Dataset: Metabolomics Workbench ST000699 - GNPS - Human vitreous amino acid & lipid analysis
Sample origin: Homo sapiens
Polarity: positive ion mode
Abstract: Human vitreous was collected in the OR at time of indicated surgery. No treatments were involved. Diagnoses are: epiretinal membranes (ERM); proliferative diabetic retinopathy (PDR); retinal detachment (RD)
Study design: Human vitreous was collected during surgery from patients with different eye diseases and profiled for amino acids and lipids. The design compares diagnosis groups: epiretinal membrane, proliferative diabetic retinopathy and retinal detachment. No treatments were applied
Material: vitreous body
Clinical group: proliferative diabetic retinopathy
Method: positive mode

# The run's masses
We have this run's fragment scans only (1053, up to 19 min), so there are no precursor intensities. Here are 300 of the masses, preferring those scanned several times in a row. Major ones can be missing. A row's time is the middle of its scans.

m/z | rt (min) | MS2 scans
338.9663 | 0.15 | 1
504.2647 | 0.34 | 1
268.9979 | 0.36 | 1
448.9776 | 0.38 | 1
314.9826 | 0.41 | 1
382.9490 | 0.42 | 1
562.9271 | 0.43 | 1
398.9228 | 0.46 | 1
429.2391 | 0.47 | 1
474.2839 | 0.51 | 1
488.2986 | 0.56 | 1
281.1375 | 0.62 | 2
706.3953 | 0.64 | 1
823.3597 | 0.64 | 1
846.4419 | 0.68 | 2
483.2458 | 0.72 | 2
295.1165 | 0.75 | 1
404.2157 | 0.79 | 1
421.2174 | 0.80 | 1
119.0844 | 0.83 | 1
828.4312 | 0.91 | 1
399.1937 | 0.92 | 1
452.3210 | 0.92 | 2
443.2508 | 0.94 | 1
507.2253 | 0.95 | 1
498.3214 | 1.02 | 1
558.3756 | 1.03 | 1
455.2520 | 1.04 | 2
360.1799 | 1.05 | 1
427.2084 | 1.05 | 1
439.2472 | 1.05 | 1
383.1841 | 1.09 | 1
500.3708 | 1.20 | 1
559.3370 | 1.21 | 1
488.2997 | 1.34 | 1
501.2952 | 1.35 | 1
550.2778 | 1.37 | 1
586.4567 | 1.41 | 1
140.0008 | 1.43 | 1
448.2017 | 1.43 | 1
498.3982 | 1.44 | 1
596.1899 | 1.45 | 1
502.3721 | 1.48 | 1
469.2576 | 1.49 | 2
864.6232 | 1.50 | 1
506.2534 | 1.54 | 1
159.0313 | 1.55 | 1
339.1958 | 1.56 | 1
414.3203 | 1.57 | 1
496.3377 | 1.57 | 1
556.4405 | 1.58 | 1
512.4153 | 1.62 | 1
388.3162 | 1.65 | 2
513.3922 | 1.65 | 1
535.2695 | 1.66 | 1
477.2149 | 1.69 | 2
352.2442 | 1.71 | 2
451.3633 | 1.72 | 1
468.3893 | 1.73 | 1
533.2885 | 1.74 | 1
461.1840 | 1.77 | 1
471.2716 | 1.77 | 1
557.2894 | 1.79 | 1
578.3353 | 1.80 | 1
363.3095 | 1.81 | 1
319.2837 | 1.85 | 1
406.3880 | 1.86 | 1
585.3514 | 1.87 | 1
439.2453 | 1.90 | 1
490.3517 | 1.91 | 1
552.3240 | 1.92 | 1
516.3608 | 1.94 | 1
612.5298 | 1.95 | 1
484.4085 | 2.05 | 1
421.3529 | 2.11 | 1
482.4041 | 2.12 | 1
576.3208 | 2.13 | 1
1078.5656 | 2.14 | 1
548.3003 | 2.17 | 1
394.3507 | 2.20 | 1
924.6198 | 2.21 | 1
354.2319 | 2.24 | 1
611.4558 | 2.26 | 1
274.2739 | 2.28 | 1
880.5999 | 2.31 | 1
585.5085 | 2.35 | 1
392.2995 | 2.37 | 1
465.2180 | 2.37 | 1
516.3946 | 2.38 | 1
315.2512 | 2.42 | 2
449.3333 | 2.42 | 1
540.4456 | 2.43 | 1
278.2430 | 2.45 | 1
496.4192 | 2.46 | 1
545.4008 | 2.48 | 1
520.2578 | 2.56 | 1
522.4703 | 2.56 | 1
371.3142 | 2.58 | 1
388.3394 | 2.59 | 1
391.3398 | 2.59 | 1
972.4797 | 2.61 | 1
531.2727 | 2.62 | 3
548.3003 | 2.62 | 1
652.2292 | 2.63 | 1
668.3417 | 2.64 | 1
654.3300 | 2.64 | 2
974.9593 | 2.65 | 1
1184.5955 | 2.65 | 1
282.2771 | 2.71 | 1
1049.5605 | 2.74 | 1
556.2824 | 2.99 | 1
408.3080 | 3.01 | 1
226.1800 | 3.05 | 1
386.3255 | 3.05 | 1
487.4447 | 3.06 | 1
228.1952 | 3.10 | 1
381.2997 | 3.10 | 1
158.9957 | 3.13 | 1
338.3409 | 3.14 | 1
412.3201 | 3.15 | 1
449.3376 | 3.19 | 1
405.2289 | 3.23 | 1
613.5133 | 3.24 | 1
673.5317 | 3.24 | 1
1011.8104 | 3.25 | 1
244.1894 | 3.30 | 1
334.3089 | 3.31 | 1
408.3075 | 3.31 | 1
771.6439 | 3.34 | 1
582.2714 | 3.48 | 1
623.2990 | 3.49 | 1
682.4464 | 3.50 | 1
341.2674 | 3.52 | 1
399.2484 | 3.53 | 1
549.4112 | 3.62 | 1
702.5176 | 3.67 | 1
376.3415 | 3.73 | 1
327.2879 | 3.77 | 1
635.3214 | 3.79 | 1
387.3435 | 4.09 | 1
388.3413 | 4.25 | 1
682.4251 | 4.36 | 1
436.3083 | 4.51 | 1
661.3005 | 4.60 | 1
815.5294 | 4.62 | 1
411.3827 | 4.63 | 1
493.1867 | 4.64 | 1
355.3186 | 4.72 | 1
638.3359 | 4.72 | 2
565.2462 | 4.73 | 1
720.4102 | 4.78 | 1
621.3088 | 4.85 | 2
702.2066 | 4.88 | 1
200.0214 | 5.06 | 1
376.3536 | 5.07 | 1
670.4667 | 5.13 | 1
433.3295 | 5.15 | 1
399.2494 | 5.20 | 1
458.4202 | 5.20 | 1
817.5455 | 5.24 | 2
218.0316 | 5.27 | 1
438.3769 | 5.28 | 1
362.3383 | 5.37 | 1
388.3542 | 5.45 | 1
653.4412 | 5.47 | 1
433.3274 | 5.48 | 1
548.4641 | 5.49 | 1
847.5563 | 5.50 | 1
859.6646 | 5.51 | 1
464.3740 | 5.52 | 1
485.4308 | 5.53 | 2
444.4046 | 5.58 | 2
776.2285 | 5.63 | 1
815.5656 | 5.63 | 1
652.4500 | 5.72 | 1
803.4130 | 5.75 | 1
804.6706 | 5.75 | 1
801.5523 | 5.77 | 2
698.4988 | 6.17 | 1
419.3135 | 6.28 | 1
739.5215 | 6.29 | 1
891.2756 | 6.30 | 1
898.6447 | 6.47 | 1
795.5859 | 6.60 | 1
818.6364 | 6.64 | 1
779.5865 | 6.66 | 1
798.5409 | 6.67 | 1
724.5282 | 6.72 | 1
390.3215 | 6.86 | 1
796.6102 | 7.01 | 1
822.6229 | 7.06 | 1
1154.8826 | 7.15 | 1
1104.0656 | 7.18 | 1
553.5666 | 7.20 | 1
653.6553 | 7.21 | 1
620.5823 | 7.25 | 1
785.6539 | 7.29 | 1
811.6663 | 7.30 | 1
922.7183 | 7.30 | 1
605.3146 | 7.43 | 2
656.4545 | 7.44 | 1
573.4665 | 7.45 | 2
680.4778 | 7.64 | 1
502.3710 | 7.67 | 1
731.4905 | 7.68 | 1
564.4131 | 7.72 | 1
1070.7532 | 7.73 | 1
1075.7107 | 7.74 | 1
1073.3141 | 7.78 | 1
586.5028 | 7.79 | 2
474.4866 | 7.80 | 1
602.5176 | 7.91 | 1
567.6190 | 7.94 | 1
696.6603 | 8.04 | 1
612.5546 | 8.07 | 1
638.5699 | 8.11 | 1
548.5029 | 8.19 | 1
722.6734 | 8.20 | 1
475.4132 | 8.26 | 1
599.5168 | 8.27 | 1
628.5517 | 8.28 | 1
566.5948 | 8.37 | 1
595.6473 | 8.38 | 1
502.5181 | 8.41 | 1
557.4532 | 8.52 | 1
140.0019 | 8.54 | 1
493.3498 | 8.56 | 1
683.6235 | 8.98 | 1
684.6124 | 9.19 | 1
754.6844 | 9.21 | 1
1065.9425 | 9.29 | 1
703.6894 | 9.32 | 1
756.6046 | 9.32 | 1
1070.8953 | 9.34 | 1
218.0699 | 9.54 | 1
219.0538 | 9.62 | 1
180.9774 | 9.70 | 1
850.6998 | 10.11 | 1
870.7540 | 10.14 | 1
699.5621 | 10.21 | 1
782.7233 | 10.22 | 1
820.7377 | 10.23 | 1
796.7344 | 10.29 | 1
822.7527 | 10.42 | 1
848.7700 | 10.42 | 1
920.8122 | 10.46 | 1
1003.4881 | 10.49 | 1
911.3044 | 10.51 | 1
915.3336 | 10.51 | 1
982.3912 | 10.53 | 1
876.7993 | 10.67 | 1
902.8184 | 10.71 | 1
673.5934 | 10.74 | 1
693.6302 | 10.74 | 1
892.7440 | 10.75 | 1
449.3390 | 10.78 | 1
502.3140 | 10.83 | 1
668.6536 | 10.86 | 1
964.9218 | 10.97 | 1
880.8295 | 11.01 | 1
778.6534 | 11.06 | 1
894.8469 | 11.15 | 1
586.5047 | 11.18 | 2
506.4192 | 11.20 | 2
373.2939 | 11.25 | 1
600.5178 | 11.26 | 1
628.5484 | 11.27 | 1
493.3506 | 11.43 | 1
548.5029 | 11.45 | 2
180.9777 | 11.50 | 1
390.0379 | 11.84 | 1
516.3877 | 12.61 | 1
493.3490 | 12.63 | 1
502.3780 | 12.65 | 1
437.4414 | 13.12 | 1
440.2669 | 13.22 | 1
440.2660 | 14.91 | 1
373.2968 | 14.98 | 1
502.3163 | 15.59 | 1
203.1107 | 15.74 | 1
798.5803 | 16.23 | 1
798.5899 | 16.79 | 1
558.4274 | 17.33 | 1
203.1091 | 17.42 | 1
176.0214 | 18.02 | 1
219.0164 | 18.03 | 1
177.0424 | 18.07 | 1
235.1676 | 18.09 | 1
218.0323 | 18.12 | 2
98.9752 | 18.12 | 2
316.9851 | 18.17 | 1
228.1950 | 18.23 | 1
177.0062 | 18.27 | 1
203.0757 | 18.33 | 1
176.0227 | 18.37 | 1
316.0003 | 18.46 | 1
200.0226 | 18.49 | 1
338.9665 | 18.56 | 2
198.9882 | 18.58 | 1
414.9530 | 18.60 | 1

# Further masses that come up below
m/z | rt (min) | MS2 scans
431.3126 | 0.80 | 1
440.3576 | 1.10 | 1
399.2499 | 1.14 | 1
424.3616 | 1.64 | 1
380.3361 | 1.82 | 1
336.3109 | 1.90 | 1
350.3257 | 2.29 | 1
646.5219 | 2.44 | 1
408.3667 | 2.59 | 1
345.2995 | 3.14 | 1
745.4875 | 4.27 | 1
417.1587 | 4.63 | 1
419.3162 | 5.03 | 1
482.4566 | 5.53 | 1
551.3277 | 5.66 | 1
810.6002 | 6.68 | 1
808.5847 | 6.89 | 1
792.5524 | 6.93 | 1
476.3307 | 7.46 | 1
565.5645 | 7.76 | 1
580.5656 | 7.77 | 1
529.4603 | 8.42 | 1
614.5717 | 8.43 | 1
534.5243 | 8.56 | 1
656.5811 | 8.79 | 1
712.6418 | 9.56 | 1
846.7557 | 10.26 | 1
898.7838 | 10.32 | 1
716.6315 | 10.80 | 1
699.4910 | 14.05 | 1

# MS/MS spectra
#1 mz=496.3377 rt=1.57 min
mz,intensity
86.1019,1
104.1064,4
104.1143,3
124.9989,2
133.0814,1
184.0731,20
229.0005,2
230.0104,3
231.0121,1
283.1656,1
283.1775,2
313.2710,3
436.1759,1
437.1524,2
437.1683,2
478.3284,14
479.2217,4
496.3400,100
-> Fragments are those of a lysophosphatidylcholine. Mass fits LPC 16:0, C24H50NO7P, as [M+H]+. Branching and the place of the chain on the backbone are not determined.
Peaks: 496.3400: C24H51NO7P+ precursor; 478.3284: C24H49NO6P+ (H2O lost); 283.1656: C12H28O5P+; 184.0731: C5H15NO4P+; 124.9989: C2H6O4P+; 104.1064: C5H14NO+

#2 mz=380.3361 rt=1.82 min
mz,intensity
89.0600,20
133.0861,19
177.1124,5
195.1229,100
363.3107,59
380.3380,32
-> [M+NH4]+ of C20H42O5; probably 3,6,9,12-Tetraoxatetracosan-1-ol, CCCCCCCCCCCCOCCOCCOCCOCCO or a near isomer. Likely class: Organooxygen compounds.
Peaks: 380.3380: C20H46NO5+ precursor; 363.3107: C20H43O5+ (NH3 lost); 195.1229: C8H19O5+

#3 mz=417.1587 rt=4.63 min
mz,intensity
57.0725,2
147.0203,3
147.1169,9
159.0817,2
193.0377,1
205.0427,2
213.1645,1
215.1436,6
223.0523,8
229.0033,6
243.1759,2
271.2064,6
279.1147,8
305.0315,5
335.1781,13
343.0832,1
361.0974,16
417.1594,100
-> [M+H]+ of C19H30O6P2; best candidate, uncertain: CC(C)(C)c1ccc(OP2OCC3(COP(O)OC3)CO2)c(C(C)(C)C)c1. Likely class: Benzene and substituted derivatives.
Peaks: 417.1594: C19H31O6P2+ precursor; 361.0974: C15H23O6P2+ (C4H8 lost); 335.1781: C19H28O3P+ (H3O3P lost); 279.1147: C15H20O3P+; 243.1759: C17H23O+; 229.0033: C5H11O6P2+; 223.0523: C11H12O3P+; 215.1436: C15H19O+; 213.1645: C16H21+; 159.0817: C11H11O+; 147.1169: C11H15+; 147.0203: C5H8O3P+
Ranked candidates for C19H30O6P2 [M+H]+: 58% CC(C)(C)c1ccc(OP2OCC3(COP(O)OC3)CO2)c(C(C)(C)C)c1; 42% none of these

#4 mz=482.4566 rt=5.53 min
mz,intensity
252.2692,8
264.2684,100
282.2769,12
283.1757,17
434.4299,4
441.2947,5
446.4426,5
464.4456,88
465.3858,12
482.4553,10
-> Lipid: Cer 18:1;O2/12:0 (C30H59NO3, [M+H]+). Double-bond positions are not determined.
Peaks: 482.4553: C30H60NO3+ precursor; 464.4456: C30H58NO2+ (H2O lost); 264.2684: C18H34N+; 252.2692: C17H34N+

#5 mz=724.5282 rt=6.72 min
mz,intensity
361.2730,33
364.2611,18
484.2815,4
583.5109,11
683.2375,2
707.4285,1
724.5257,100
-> Tentatively the lipid PE O-36:5 (C41H74NO7P, [M+H]+).
Peaks: 724.5257: C41H75NO7P+ precursor; 583.5109: C39H67O3+; 484.2815: C25H43NO6P+; 364.2611: C18H39NO4P+; 361.2730: C23H37O3+

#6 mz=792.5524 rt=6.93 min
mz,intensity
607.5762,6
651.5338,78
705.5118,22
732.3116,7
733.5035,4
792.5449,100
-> Fragments are those of a phosphatidylethanolamine. Mass fits PE 40:6, C45H78NO8P, as [M+H]+. Sum composition; the individual chains are not resolved.

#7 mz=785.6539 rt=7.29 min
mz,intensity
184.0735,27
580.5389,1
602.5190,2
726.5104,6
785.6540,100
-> [M+H]+ of SM 40:2;O2, C45H89N2O6P.
Peaks: 785.6540: C45H90N2O6P+ precursor; 184.0735: C5H15NO4P+

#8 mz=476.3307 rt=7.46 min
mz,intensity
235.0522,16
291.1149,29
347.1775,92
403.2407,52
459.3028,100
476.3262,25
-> [M+NH4]+ of C28H43O3P; best candidate, uncertain: bis(2,4-ditert-butylphenyl) hydrogen phosphite, CC(C)(C)c1ccc(OP(O)Oc2ccc(C(C)(C)C)cc2C(C)(C)C)c(C(C)(C)C)c1.
Peaks: 476.3262: C28H47NO3P+ precursor; 459.3028: C28H44O3P+ (NH3 lost); 403.2407: C24H36O3P+ (C4H11N lost); 347.1775: C20H28O3P+; 291.1149: C16H20O3P+; 235.0522: C12H12O3P+
Ranked candidates for C28H43O3P [M+NH4]+: 55% bis(2,4-ditert-butylphenyl) hydrogen phosphite, CC(C)(C)c1ccc(OP(O)Oc2ccc(C(C)(C)C)cc2C(C)(C)C)c(C(C)(C)C)c1; 45% none of these

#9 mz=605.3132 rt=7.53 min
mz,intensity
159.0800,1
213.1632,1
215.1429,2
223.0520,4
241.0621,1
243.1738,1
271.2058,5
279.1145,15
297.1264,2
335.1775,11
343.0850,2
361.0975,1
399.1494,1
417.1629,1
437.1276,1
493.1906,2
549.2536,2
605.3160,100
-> Putatively Bis (2,4-di-tert-butylphenyl) pentaerythritol diphosphite (C33H50O6P2, [M+H]+): CC(C)(C)c1ccc(OP2OCC3(CO2)COP(Oc2ccc(C(C)(C)C)cc2C(C)(C)C)OC3)c(C(C)(C)C)c1 Stereochemistry is not determined.
Peaks: 605.3160: C33H51O6P2+ precursor; 271.2058: C19H27O+; 243.1738: C17H23O+; 223.0520: C11H12O3P+; 215.1429: C15H19O+; 213.1632: C16H21+; 159.0800: C11H11O+

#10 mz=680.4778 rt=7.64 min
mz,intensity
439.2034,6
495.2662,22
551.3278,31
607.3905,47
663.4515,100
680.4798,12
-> [M+NH4]+ of C42H63O4P; probably Tris(2,4-di-tert-butylphenyl)phosphate, CC(C)(C)c1ccc(OP(=O)(Oc2ccc(C(C)(C)C)cc2C(C)(C)C)Oc2ccc(C(C)(C)C)cc2C(C)(C)C)c(C(C)(C)C)c1 or a near isomer. Likely class: Organic phosphoric acids and derivatives.
Peaks: 680.4798: C42H67NO4P+ precursor; 663.4515: C42H64O4P+ (NH3 lost); 607.3905: C38H56O4P+ (C4H11N lost); 551.3278: C34H48O4P+; 495.2662: C30H40O4P+; 439.2034: C26H32O4P+
Ranked candidates for C42H63O4P [M+NH4]+: 49% Tris(2,4-di-tert-butylphenyl)phosphate, CC(C)(C)c1ccc(OP(=O)(Oc2ccc(C(C)(C)C)cc2C(C)(C)C)Oc2ccc(C(C)(C)C)cc2C(C)(C)C)c(C(C)(C)C)c1; 4% tris(3,5-ditert-butylphenyl) phosphate, CC(C)(C)c1cc(OP(=O)(Oc2cc(C(C)(C)C)cc(C(C)(C)C)c2)Oc2cc(C(C)(C)C)cc(C(C)(C)C)c2)cc(C(C)(C)C)c1; 47% none of these

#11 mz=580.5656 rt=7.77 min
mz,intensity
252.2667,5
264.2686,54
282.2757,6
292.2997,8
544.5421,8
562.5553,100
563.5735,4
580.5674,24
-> Tentatively the lipid Cer 37:1;O2 (C37H73NO3, [M+H]+).
Peaks: 580.5674: C37H74NO3+ precursor; 562.5553: C37H72NO2+ (H2O lost); 544.5421: C37H70NO+ (2 H2O lost); 292.2997: C20H38N+; 264.2686: C18H34N+

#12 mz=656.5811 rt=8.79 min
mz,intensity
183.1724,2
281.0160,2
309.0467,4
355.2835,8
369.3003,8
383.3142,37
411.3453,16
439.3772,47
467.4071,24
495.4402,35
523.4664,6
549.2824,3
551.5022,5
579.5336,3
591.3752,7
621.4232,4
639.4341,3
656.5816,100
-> triacylglycerol; TG 36:0; C39H74O6; [M+NH4]+. Sum composition; the individual chains are not resolved.
Peaks: 656.5816: C39H78NO6+ precursor; 579.5336: C37H71O4+ (C2H7NO2 lost); 551.5022: C35H67O4+; 495.4402: C31H59O4+; 467.4071: C29H55O4+; 439.3772: C27H51O4+; 411.3453: C25H47O4+; 383.3142: C23H43O4+; 369.3003: C22H41O4+; 355.2835: C21H39O4+

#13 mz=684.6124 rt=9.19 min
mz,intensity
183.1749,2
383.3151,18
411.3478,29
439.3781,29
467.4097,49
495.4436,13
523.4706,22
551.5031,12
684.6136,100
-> triacylglycerol; TG 38:0; C41H78O6; [M+NH4]+. Sum composition; the individual chains are not resolved.
Peaks: 684.6136: C41H82NO6+ precursor; 551.5031: C35H67O4+; 523.4706: C33H63O4+; 495.4436: C31H59O4+; 467.4097: C29H55O4+; 439.3781: C27H51O4+; 411.3478: C25H47O4+; 383.3151: C23H43O4+; 183.1749: C12H23O+

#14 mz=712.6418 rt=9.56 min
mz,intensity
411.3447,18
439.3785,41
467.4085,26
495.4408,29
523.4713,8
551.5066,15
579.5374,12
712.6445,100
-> triacylglycerol; TG 40:0; C43H82O6; [M+NH4]+. Only the total of carbons and double bonds is known.
Peaks: 712.6445: C43H86NO6+ precursor; 579.5374: C37H71O4+; 551.5066: C35H67O4+; 523.4713: C33H63O4+; 495.4408: C31H59O4+; 467.4085: C29H55O4+; 439.3785: C27H51O4+; 411.3447: C25H47O4+

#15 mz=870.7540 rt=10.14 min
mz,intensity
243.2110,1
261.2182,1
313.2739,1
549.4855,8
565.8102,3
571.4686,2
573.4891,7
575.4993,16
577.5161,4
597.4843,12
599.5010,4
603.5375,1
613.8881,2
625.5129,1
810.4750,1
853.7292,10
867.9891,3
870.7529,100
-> Lipid: TG 52:5 (C55H96O6, [M+NH4]+). Sum composition; the individual chains are not resolved.
Peaks: 870.7529: C55H100NO6+ precursor; 853.7292: C55H97O6+ (NH3 lost); 603.5375: C39H71O4+; 599.5010: C39H67O4+; 597.4843: C39H65O4+; 577.5161: C37H69O4+; 573.4891: C37H65O4+; 549.4855: C35H65O4+; 313.2739: C19H37O3+; 243.2110: C18H27+

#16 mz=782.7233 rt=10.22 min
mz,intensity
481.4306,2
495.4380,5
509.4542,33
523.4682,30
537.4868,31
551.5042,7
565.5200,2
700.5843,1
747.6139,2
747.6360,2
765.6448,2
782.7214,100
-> [M+NH4]+ of TG 45:0, C48H92O6 (rule-based lipid annotation). Only the total of carbons and double bonds is known.
Peaks: 782.7214: C48H96NO6+ precursor; 565.5200: C36H69O4+; 551.5042: C35H67O4+; 537.4868: C34H65O4+; 509.4542: C32H61O4+; 495.4380: C31H59O4+

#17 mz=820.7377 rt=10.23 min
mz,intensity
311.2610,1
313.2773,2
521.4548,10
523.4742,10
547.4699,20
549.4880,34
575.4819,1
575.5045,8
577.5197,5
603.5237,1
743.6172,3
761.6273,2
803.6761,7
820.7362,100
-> Level 3: TG 48:2 | C51H94O6 | [M+NH4]+. Sum composition; the individual chains are not resolved.
Peaks: 820.7362: C51H98NO6+ precursor; 577.5197: C37H69O4+; 575.5045: C37H67O4+; 549.4880: C35H65O4+; 547.4699: C35H63O4+; 523.4742: C33H63O4+; 521.4548: C33H61O4+

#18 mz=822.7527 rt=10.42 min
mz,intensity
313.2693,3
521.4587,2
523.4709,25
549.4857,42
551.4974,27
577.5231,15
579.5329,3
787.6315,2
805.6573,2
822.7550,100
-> Lipid: TG 48:1 (C51H96O6, [M+NH4]+).
Peaks: 822.7550: C51H100NO6+ precursor; 579.5329: C37H71O4+; 577.5231: C37H69O4+; 549.4857: C35H65O4+; 523.4709: C33H63O4+; 521.4587: C33H61O4+

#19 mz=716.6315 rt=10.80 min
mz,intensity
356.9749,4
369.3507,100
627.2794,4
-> cholesteryl ester; CE 22:5; C49H78O2; [M+NH4]+. The chain is known only by its carbons and double bonds.
Peaks: 369.3507: C27H45+

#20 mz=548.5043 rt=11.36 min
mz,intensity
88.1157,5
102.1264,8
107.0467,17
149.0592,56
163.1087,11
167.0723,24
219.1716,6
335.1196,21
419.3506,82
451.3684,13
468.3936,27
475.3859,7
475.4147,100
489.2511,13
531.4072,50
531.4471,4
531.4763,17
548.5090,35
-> Tentatively Irganox 1076, CCCCCCCCCCCCCCCCCCOC(=O)CCc1cc(C(C)(C)C)c(O)c(C(C)(C)C)c1 or a related isomer (C35H62O3, [M+NH4]+). Likely class: Fatty Acyls. This scan alone may not settle the call.
Peaks: 548.5090: C35H66NO3+ precursor; 531.4763: C35H63O3+ (NH3 lost); 475.4147: C31H55O3+ (C4H11N lost); 419.3506: C27H47O3+; 149.0592: C9H9O2+

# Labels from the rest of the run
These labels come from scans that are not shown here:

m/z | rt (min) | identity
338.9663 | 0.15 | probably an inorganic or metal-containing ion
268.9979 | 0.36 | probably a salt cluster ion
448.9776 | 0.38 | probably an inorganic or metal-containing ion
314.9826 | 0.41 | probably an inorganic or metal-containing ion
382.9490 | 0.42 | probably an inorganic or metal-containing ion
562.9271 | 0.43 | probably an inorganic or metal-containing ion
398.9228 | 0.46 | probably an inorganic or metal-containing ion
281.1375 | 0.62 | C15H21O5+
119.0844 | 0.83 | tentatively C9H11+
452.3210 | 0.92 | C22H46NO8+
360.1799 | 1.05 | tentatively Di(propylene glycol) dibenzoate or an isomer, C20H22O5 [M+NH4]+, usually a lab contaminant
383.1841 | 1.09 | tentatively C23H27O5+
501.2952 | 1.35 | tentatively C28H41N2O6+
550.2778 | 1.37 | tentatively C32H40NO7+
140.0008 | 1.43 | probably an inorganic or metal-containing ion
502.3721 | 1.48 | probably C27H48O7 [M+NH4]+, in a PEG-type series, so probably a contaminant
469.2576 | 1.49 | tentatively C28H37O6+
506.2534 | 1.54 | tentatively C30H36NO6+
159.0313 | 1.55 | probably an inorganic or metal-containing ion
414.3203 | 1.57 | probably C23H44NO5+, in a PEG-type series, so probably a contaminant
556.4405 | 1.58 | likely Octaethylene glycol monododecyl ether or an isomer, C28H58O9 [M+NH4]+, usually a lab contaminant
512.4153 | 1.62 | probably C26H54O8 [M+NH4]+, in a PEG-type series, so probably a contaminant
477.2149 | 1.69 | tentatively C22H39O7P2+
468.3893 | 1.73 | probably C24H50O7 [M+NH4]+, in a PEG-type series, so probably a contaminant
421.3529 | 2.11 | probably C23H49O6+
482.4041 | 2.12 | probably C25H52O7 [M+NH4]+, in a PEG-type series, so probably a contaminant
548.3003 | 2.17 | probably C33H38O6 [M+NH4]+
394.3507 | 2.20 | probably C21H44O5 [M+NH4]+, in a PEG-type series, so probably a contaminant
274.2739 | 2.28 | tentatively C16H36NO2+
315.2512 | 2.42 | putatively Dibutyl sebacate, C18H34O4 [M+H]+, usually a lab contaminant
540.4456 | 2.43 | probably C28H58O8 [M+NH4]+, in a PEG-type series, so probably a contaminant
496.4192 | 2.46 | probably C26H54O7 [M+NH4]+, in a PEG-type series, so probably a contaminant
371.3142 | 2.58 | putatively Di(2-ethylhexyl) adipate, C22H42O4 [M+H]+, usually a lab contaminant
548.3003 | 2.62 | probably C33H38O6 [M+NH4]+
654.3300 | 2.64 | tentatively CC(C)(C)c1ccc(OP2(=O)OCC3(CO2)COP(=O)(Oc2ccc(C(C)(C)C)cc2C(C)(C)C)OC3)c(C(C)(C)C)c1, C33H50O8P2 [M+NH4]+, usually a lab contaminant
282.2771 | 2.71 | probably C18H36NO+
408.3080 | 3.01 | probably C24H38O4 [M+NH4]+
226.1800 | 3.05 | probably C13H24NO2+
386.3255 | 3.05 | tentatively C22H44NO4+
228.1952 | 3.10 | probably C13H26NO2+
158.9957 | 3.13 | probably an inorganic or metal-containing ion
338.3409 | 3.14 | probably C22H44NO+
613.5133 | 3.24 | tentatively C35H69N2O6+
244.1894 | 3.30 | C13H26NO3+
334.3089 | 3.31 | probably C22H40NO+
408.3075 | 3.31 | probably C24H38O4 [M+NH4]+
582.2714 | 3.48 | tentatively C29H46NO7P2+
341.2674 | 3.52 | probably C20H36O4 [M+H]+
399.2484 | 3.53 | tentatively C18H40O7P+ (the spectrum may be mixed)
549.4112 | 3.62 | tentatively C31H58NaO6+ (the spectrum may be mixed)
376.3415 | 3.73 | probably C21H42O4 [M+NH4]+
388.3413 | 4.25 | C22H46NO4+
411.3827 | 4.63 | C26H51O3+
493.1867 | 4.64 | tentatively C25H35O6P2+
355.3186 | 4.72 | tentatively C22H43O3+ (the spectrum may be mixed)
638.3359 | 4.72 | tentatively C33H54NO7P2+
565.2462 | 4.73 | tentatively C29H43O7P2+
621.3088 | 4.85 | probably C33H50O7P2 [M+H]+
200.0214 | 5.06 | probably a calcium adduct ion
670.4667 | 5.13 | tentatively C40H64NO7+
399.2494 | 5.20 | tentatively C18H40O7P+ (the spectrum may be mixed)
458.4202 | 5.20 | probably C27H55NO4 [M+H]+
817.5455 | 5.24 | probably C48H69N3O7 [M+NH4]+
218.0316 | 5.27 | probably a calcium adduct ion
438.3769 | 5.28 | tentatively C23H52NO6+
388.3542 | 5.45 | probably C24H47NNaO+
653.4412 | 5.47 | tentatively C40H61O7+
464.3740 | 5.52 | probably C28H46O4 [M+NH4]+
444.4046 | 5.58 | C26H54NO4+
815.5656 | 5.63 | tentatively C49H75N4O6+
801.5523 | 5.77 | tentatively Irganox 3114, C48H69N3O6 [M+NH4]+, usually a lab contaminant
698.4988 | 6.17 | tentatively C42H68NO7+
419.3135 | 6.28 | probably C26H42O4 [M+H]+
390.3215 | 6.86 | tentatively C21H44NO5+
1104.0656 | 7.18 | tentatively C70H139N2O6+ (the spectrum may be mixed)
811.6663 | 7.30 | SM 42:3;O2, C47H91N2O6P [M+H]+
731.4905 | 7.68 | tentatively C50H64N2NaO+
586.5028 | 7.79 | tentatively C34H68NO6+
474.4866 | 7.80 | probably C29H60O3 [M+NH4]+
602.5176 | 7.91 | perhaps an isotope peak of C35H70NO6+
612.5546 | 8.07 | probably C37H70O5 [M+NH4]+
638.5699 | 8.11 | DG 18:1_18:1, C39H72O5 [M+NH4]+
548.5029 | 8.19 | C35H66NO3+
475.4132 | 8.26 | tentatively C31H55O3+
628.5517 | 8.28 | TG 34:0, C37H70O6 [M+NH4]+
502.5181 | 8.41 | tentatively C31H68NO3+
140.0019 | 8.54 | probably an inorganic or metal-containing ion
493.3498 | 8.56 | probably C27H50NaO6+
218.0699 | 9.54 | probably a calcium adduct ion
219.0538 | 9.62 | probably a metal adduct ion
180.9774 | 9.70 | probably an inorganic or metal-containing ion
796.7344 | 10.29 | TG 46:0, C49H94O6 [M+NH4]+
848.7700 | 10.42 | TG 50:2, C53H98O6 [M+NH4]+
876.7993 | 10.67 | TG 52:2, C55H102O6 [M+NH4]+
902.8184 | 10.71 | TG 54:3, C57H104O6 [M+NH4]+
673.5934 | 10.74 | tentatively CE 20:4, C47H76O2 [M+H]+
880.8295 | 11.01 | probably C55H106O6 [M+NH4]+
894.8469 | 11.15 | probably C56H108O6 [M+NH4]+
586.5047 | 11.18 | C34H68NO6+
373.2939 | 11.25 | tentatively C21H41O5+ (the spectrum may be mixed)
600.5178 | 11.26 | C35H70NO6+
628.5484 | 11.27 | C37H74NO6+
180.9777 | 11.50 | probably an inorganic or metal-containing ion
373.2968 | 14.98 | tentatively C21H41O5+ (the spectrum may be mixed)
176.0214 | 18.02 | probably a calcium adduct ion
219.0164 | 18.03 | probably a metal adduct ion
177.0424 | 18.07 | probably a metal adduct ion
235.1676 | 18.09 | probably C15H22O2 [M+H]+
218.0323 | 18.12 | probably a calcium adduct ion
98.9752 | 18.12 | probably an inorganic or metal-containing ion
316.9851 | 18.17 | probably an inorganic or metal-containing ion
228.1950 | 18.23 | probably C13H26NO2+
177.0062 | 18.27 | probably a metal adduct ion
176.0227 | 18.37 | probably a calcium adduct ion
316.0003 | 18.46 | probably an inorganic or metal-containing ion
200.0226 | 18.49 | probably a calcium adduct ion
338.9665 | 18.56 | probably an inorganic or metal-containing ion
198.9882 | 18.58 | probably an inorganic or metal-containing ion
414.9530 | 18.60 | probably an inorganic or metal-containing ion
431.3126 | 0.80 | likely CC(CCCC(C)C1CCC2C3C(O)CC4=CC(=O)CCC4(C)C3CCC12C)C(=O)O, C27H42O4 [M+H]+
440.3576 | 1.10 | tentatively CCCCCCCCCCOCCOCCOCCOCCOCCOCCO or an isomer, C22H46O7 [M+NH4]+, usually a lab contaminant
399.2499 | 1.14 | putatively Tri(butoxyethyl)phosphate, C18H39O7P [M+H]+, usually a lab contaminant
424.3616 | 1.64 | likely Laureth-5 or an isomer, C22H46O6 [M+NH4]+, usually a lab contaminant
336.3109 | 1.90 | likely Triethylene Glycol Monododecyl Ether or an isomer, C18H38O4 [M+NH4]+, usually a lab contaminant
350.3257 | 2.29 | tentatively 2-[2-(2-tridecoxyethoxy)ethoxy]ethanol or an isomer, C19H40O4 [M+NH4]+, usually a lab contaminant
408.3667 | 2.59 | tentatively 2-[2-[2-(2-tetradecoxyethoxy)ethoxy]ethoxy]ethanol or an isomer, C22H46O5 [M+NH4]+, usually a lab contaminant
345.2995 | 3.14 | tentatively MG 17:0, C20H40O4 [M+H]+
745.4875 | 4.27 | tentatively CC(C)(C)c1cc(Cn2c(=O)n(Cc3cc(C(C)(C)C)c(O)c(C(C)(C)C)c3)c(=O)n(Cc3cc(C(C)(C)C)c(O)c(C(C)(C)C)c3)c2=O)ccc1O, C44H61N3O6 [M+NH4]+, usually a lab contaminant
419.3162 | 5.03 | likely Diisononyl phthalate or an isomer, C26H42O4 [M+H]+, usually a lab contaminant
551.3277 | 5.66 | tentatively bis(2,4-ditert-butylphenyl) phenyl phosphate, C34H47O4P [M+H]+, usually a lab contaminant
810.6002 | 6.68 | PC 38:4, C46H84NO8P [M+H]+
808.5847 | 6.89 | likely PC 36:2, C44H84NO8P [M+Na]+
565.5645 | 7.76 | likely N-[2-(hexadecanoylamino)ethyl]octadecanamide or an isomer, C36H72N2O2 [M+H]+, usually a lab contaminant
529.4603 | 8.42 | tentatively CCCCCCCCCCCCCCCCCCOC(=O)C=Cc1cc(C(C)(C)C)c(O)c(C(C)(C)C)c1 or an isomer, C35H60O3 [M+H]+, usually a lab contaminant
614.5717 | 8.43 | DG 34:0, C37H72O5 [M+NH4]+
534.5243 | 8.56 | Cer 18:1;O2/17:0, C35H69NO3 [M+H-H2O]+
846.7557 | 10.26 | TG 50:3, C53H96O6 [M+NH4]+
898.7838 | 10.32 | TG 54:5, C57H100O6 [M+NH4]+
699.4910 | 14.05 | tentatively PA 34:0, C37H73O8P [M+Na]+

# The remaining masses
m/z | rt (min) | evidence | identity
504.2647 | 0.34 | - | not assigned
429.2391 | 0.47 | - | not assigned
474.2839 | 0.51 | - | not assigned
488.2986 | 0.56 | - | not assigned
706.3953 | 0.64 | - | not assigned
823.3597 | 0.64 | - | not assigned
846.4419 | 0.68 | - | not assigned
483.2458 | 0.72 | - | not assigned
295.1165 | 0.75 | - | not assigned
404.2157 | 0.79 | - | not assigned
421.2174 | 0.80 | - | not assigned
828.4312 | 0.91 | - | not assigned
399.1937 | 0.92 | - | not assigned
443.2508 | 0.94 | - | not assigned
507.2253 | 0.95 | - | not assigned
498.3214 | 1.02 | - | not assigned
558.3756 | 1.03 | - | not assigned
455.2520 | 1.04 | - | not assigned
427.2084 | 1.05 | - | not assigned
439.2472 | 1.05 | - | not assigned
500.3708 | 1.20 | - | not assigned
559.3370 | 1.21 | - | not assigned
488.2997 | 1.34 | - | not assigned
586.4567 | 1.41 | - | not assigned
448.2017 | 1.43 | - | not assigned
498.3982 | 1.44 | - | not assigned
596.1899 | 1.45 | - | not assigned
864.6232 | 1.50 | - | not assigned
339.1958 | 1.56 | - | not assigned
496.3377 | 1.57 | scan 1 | LPC 16:0, C24H50NO7P [M+H]+
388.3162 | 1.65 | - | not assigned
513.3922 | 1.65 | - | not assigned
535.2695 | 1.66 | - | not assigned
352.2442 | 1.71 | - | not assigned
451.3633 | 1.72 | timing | probably [M+H]+ of the molecule that gives 468.3893 (C24H50O7), in a PEG-type series, so probably a contaminant
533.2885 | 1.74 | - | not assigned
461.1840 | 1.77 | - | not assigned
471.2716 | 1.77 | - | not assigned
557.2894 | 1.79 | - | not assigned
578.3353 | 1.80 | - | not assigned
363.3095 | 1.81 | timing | probably [M+H]+ of the molecule that gives 380.3361 (likely 3,6,9,12-Tetraoxatetracosan-1-ol or an isomer), usually a lab contaminant
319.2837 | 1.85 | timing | probably [M+H]+ of the molecule that gives 336.3109 (likely Triethylene Glycol Monododecyl Ether or an isomer), usually a lab contaminant
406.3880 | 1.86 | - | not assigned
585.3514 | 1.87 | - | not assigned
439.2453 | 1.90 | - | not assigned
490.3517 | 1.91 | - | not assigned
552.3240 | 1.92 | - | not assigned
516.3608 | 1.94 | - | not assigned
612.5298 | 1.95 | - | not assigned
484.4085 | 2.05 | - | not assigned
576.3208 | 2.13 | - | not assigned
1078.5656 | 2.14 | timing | probably [2M+NH4]+ of the molecule that gives 548.3003 (C33H38O6)
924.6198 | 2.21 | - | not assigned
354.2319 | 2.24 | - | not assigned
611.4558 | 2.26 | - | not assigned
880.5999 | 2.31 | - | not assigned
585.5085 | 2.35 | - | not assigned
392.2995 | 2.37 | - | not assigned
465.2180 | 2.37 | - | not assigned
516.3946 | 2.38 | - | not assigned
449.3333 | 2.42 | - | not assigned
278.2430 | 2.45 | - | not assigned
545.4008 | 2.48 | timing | probably [M+Na]+ of the molecule that gives 540.4456 (C28H58O8), in a PEG-type series, so probably a contaminant
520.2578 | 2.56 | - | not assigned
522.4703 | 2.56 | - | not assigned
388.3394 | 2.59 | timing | probably [M+NH4]+ of the molecule that gives 371.3142 (putatively Di(2-ethylhexyl) adipate), usually a lab contaminant
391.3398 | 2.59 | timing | probably [M+H]+ of the molecule that gives 408.3667 (C22H46O5), usually a lab contaminant
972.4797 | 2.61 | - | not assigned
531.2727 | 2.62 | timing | probably [M+H]+ of the molecule that gives 548.3003 (C33H38O6)
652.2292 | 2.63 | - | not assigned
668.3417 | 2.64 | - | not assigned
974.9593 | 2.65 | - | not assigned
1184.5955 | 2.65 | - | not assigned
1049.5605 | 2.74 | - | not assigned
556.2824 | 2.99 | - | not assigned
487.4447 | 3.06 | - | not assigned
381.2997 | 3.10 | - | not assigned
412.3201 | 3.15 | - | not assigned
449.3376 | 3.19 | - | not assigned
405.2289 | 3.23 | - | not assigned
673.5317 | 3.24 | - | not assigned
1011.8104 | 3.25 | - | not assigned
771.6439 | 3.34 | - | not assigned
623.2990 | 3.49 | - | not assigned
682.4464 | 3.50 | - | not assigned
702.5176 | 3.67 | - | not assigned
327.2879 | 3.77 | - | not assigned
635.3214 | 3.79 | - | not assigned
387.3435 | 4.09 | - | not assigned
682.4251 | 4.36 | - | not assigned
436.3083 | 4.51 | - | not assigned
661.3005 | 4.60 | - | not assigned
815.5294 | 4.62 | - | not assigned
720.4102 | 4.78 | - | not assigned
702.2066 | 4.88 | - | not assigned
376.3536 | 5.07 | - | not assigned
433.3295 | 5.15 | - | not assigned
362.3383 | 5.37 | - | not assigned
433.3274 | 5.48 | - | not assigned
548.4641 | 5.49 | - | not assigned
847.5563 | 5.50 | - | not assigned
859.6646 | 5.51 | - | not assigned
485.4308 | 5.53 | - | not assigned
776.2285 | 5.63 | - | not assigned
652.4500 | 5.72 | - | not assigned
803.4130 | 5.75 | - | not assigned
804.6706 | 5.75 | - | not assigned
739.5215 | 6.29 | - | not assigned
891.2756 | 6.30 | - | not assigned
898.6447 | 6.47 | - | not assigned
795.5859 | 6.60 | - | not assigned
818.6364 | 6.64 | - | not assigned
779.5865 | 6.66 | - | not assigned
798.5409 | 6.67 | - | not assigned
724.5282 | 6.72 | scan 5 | tentatively PE O-36:5, C41H74NO7P [M+H]+
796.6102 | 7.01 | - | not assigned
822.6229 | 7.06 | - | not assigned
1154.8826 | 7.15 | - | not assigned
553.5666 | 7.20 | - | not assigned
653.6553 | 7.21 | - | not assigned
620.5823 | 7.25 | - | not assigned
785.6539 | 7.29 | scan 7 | SM 40:2;O2, C45H89N2O6P [M+H]+
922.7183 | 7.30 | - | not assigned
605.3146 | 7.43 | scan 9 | putatively Bis (2,4-di-tert-butylphenyl) pentaerythritol diphosphite, C33H50O6P2 [M+H]+, usually a lab contaminant
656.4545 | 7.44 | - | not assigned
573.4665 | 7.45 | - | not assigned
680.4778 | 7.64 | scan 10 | likely Tris(2,4-di-tert-butylphenyl)phosphate or an isomer, C42H63O4P [M+NH4]+, usually a lab contaminant
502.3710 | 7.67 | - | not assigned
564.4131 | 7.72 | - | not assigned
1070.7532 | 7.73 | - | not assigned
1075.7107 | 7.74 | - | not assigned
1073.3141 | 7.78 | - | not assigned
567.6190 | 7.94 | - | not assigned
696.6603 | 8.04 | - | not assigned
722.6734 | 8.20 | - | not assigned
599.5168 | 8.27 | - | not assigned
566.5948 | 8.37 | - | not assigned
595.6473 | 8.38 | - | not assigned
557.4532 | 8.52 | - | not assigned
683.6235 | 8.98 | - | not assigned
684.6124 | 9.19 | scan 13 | TG 38:0, C41H78O6 [M+NH4]+
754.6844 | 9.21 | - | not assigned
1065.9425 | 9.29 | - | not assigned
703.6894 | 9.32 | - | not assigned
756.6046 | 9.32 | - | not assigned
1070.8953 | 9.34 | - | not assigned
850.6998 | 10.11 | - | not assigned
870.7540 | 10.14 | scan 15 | TG 52:5, C55H96O6 [M+NH4]+
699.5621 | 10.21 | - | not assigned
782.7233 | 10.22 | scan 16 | TG 45:0, C48H92O6 [M+NH4]+
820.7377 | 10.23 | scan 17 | TG 48:2, C51H94O6 [M+NH4]+
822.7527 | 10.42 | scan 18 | TG 48:1, C51H96O6 [M+NH4]+
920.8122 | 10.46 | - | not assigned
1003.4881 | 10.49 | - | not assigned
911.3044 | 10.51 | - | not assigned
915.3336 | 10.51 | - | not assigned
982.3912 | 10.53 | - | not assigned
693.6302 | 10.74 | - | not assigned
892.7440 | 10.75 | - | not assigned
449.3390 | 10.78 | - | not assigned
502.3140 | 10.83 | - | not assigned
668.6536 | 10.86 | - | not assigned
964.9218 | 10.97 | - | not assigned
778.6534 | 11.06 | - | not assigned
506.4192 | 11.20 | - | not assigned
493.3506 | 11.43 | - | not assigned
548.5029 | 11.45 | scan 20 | tentatively Irganox 1076 or an isomer, C35H62O3 [M+NH4]+, usually a lab contaminant
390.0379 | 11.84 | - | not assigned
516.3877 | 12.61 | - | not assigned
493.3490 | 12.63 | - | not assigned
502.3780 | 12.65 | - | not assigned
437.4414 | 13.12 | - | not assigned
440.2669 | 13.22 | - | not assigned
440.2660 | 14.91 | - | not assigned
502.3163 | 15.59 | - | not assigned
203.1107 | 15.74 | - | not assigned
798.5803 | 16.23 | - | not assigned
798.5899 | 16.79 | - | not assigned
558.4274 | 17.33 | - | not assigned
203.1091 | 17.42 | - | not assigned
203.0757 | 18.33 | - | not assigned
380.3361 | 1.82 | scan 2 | likely 3,6,9,12-Tetraoxatetracosan-1-ol or an isomer, C20H42O5 [M+NH4]+, usually a lab contaminant
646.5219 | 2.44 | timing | probably [2M+NH4]+ of the molecule that gives 315.2512 (putatively Dibutyl sebacate), usually a lab contaminant
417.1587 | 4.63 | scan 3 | tentatively CC(C)(C)c1ccc(OP2OCC3(COP(O)OC3)CO2)c(C(C)(C)C)c1, C19H30O6P2 [M+H]+, usually a lab contaminant
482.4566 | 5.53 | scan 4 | Cer 18:1;O2/12:0, C30H59NO3 [M+H]+
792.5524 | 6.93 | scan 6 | PE 40:6, C45H78NO8P [M+H]+
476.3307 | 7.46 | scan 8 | tentatively bis(2,4-ditert-butylphenyl) hydrogen phosphite, C28H43O3P [M+NH4]+, usually a lab contaminant
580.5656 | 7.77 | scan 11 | tentatively Cer 37:1;O2, C37H73NO3 [M+H]+
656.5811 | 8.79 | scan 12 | TG 36:0, C39H74O6 [M+NH4]+
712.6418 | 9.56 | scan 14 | TG 40:0, C43H82O6 [M+NH4]+
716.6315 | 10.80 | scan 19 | CE 22:5, C49H78O2 [M+NH4]+

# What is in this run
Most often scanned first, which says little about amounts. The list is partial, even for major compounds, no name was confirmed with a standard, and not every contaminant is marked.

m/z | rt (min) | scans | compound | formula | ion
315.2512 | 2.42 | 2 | putatively Dibutyl sebacate, usually a lab contaminant | C18H34O4 | [M+H]+
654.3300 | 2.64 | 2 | tentatively CC(C)(C)c1ccc(OP2(=O)OCC3(CO2)COP(=O)(Oc2ccc(C(C)(C)C)cc2C(C)(C)C)OC3)c(C(C)(C)C)c1, usually a lab contaminant | C33H50O8P2 | [M+NH4]+
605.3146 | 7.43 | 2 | putatively Bis (2,4-di-tert-butylphenyl) pentaerythritol diphosphite, usually a lab contaminant | C33H50O6P2 | [M+H]+
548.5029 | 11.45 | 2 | tentatively Irganox 1076 or an isomer, usually a lab contaminant | C35H62O3 | [M+NH4]+
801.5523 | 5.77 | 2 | tentatively Irganox 3114, usually a lab contaminant | C48H69N3O6 | [M+NH4]+
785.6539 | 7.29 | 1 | SM 40:2;O2 | C45H89N2O6P | [M+H]+
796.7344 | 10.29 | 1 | TG 46:0 | C49H94O6 | [M+NH4]+
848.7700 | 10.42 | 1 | TG 50:2 | C53H98O6 | [M+NH4]+
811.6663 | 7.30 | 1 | SM 42:3;O2 | C47H91N2O6P | [M+H]+
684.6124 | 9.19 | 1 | TG 38:0 | C41H78O6 | [M+NH4]+
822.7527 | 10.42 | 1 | TG 48:1 | C51H96O6 | [M+NH4]+
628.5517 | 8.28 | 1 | TG 34:0 | C37H70O6 | [M+NH4]+
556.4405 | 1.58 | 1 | likely Octaethylene glycol monododecyl ether or an isomer, usually a lab contaminant | C28H58O9 | [M+NH4]+
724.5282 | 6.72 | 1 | tentatively PE O-36:5 | C41H74NO7P | [M+H]+
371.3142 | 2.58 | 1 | putatively Di(2-ethylhexyl) adipate, usually a lab contaminant | C22H42O4 | [M+H]+
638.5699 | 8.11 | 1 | DG 18:1_18:1 | C39H72O5 | [M+NH4]+
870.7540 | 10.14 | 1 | TG 52:5 | C55H96O6 | [M+NH4]+
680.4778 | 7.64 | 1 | likely Tris(2,4-di-tert-butylphenyl)phosphate or an isomer, usually a lab contaminant | C42H63O4P | [M+NH4]+
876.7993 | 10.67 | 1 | TG 52:2 | C55H102O6 | [M+NH4]+
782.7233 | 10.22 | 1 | TG 45:0 | C48H92O6 | [M+NH4]+
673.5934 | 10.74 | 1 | tentatively CE 20:4 | C47H76O2 | [M+H]+
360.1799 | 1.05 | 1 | tentatively Di(propylene glycol) dibenzoate or an isomer, usually a lab contaminant | C20H22O5 | [M+NH4]+
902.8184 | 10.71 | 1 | TG 54:3 | C57H104O6 | [M+NH4]+
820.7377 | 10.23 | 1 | TG 48:2 | C51H94O6 | [M+NH4]+
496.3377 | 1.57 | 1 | LPC 16:0 | C24H50NO7P | [M+H]+
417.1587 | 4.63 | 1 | tentatively CC(C)(C)c1ccc(OP2OCC3(COP(O)OC3)CO2)c(C(C)(C)C)c1, usually a lab contaminant | C19H30O6P2 | [M+H]+
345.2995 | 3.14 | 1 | tentatively MG 17:0 | C20H40O4 | [M+H]+
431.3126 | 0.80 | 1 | likely CC(CCCC(C)C1CCC2C3C(O)CC4=CC(=O)CCC4(C)C3CCC12C)C(=O)O | C27H42O4 | [M+H]+
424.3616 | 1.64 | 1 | likely Laureth-5 or an isomer, usually a lab contaminant | C22H46O6 | [M+NH4]+
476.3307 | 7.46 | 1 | tentatively bis(2,4-ditert-butylphenyl) hydrogen phosphite, usually a lab contaminant | C28H43O3P | [M+NH4]+
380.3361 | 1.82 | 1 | likely 3,6,9,12-Tetraoxatetracosan-1-ol or an isomer, usually a lab contaminant | C20H42O5 | [M+NH4]+
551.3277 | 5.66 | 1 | tentatively bis(2,4-ditert-butylphenyl) phenyl phosphate, usually a lab contaminant | C34H47O4P | [M+H]+
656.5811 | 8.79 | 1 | TG 36:0 | C39H74O6 | [M+NH4]+
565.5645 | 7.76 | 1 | likely N-[2-(hexadecanoylamino)ethyl]octadecanamide or an isomer, usually a lab contaminant | C36H72N2O2 | [M+H]+
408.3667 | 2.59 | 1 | tentatively 2-[2-[2-(2-tetradecoxyethoxy)ethoxy]ethoxy]ethanol or an isomer, usually a lab contaminant | C22H46O5 | [M+NH4]+
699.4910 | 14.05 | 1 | tentatively PA 34:0 | C37H73O8P | [M+Na]+
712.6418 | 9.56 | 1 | TG 40:0 | C43H82O6 | [M+NH4]+
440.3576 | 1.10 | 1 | tentatively CCCCCCCCCCOCCOCCOCCOCCOCCOCCO or an isomer, usually a lab contaminant | C22H46O7 | [M+NH4]+
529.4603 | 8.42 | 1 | tentatively CCCCCCCCCCCCCCCCCCOC(=O)C=Cc1cc(C(C)(C)C)c(O)c(C(C)(C)C)c1 or an isomer, usually a lab contaminant | C35H60O3 | [M+H]+
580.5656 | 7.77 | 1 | tentatively Cer 37:1;O2 | C37H73NO3 | [M+H]+
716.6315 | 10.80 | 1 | CE 22:5 | C49H78O2 | [M+NH4]+
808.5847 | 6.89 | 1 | likely PC 36:2 | C44H84NO8P | [M+Na]+
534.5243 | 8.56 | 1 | Cer 18:1;O2/17:0 | C35H69NO3 | [M+H-H2O]+
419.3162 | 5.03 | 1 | likely Diisononyl phthalate or an isomer, usually a lab contaminant | C26H42O4 | [M+H]+
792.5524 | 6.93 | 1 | PE 40:6 | C45H78NO8P | [M+H]+
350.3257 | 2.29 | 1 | tentatively 2-[2-(2-tridecoxyethoxy)ethoxy]ethanol or an isomer, usually a lab contaminant | C19H40O4 | [M+NH4]+
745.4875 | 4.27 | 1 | tentatively CC(C)(C)c1cc(Cn2c(=O)n(Cc3cc(C(C)(C)C)c(O)c(C(C)(C)C)c3)c(=O)n(Cc3cc(C(C)(C)C)c(O)c(C(C)(C)C)c3)c2=O)ccc1O, usually a lab contaminant | C44H61N3O6 | [M+NH4]+
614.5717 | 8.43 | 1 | DG 34:0 | C37H72O5 | [M+NH4]+
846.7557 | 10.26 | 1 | TG 50:3 | C53H96O6 | [M+NH4]+
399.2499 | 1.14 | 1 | putatively Tri(butoxyethyl)phosphate, usually a lab contaminant | C18H39O7P | [M+H]+
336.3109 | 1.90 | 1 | likely Triethylene Glycol Monododecyl Ether or an isomer, usually a lab contaminant | C18H38O4 | [M+NH4]+
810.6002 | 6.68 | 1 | PC 38:4 | C46H84NO8P | [M+H]+
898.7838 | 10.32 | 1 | TG 54:5 | C57H100O6 | [M+NH4]+
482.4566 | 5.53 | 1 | Cer 18:1;O2/12:0 | C30H59NO3 | [M+H]+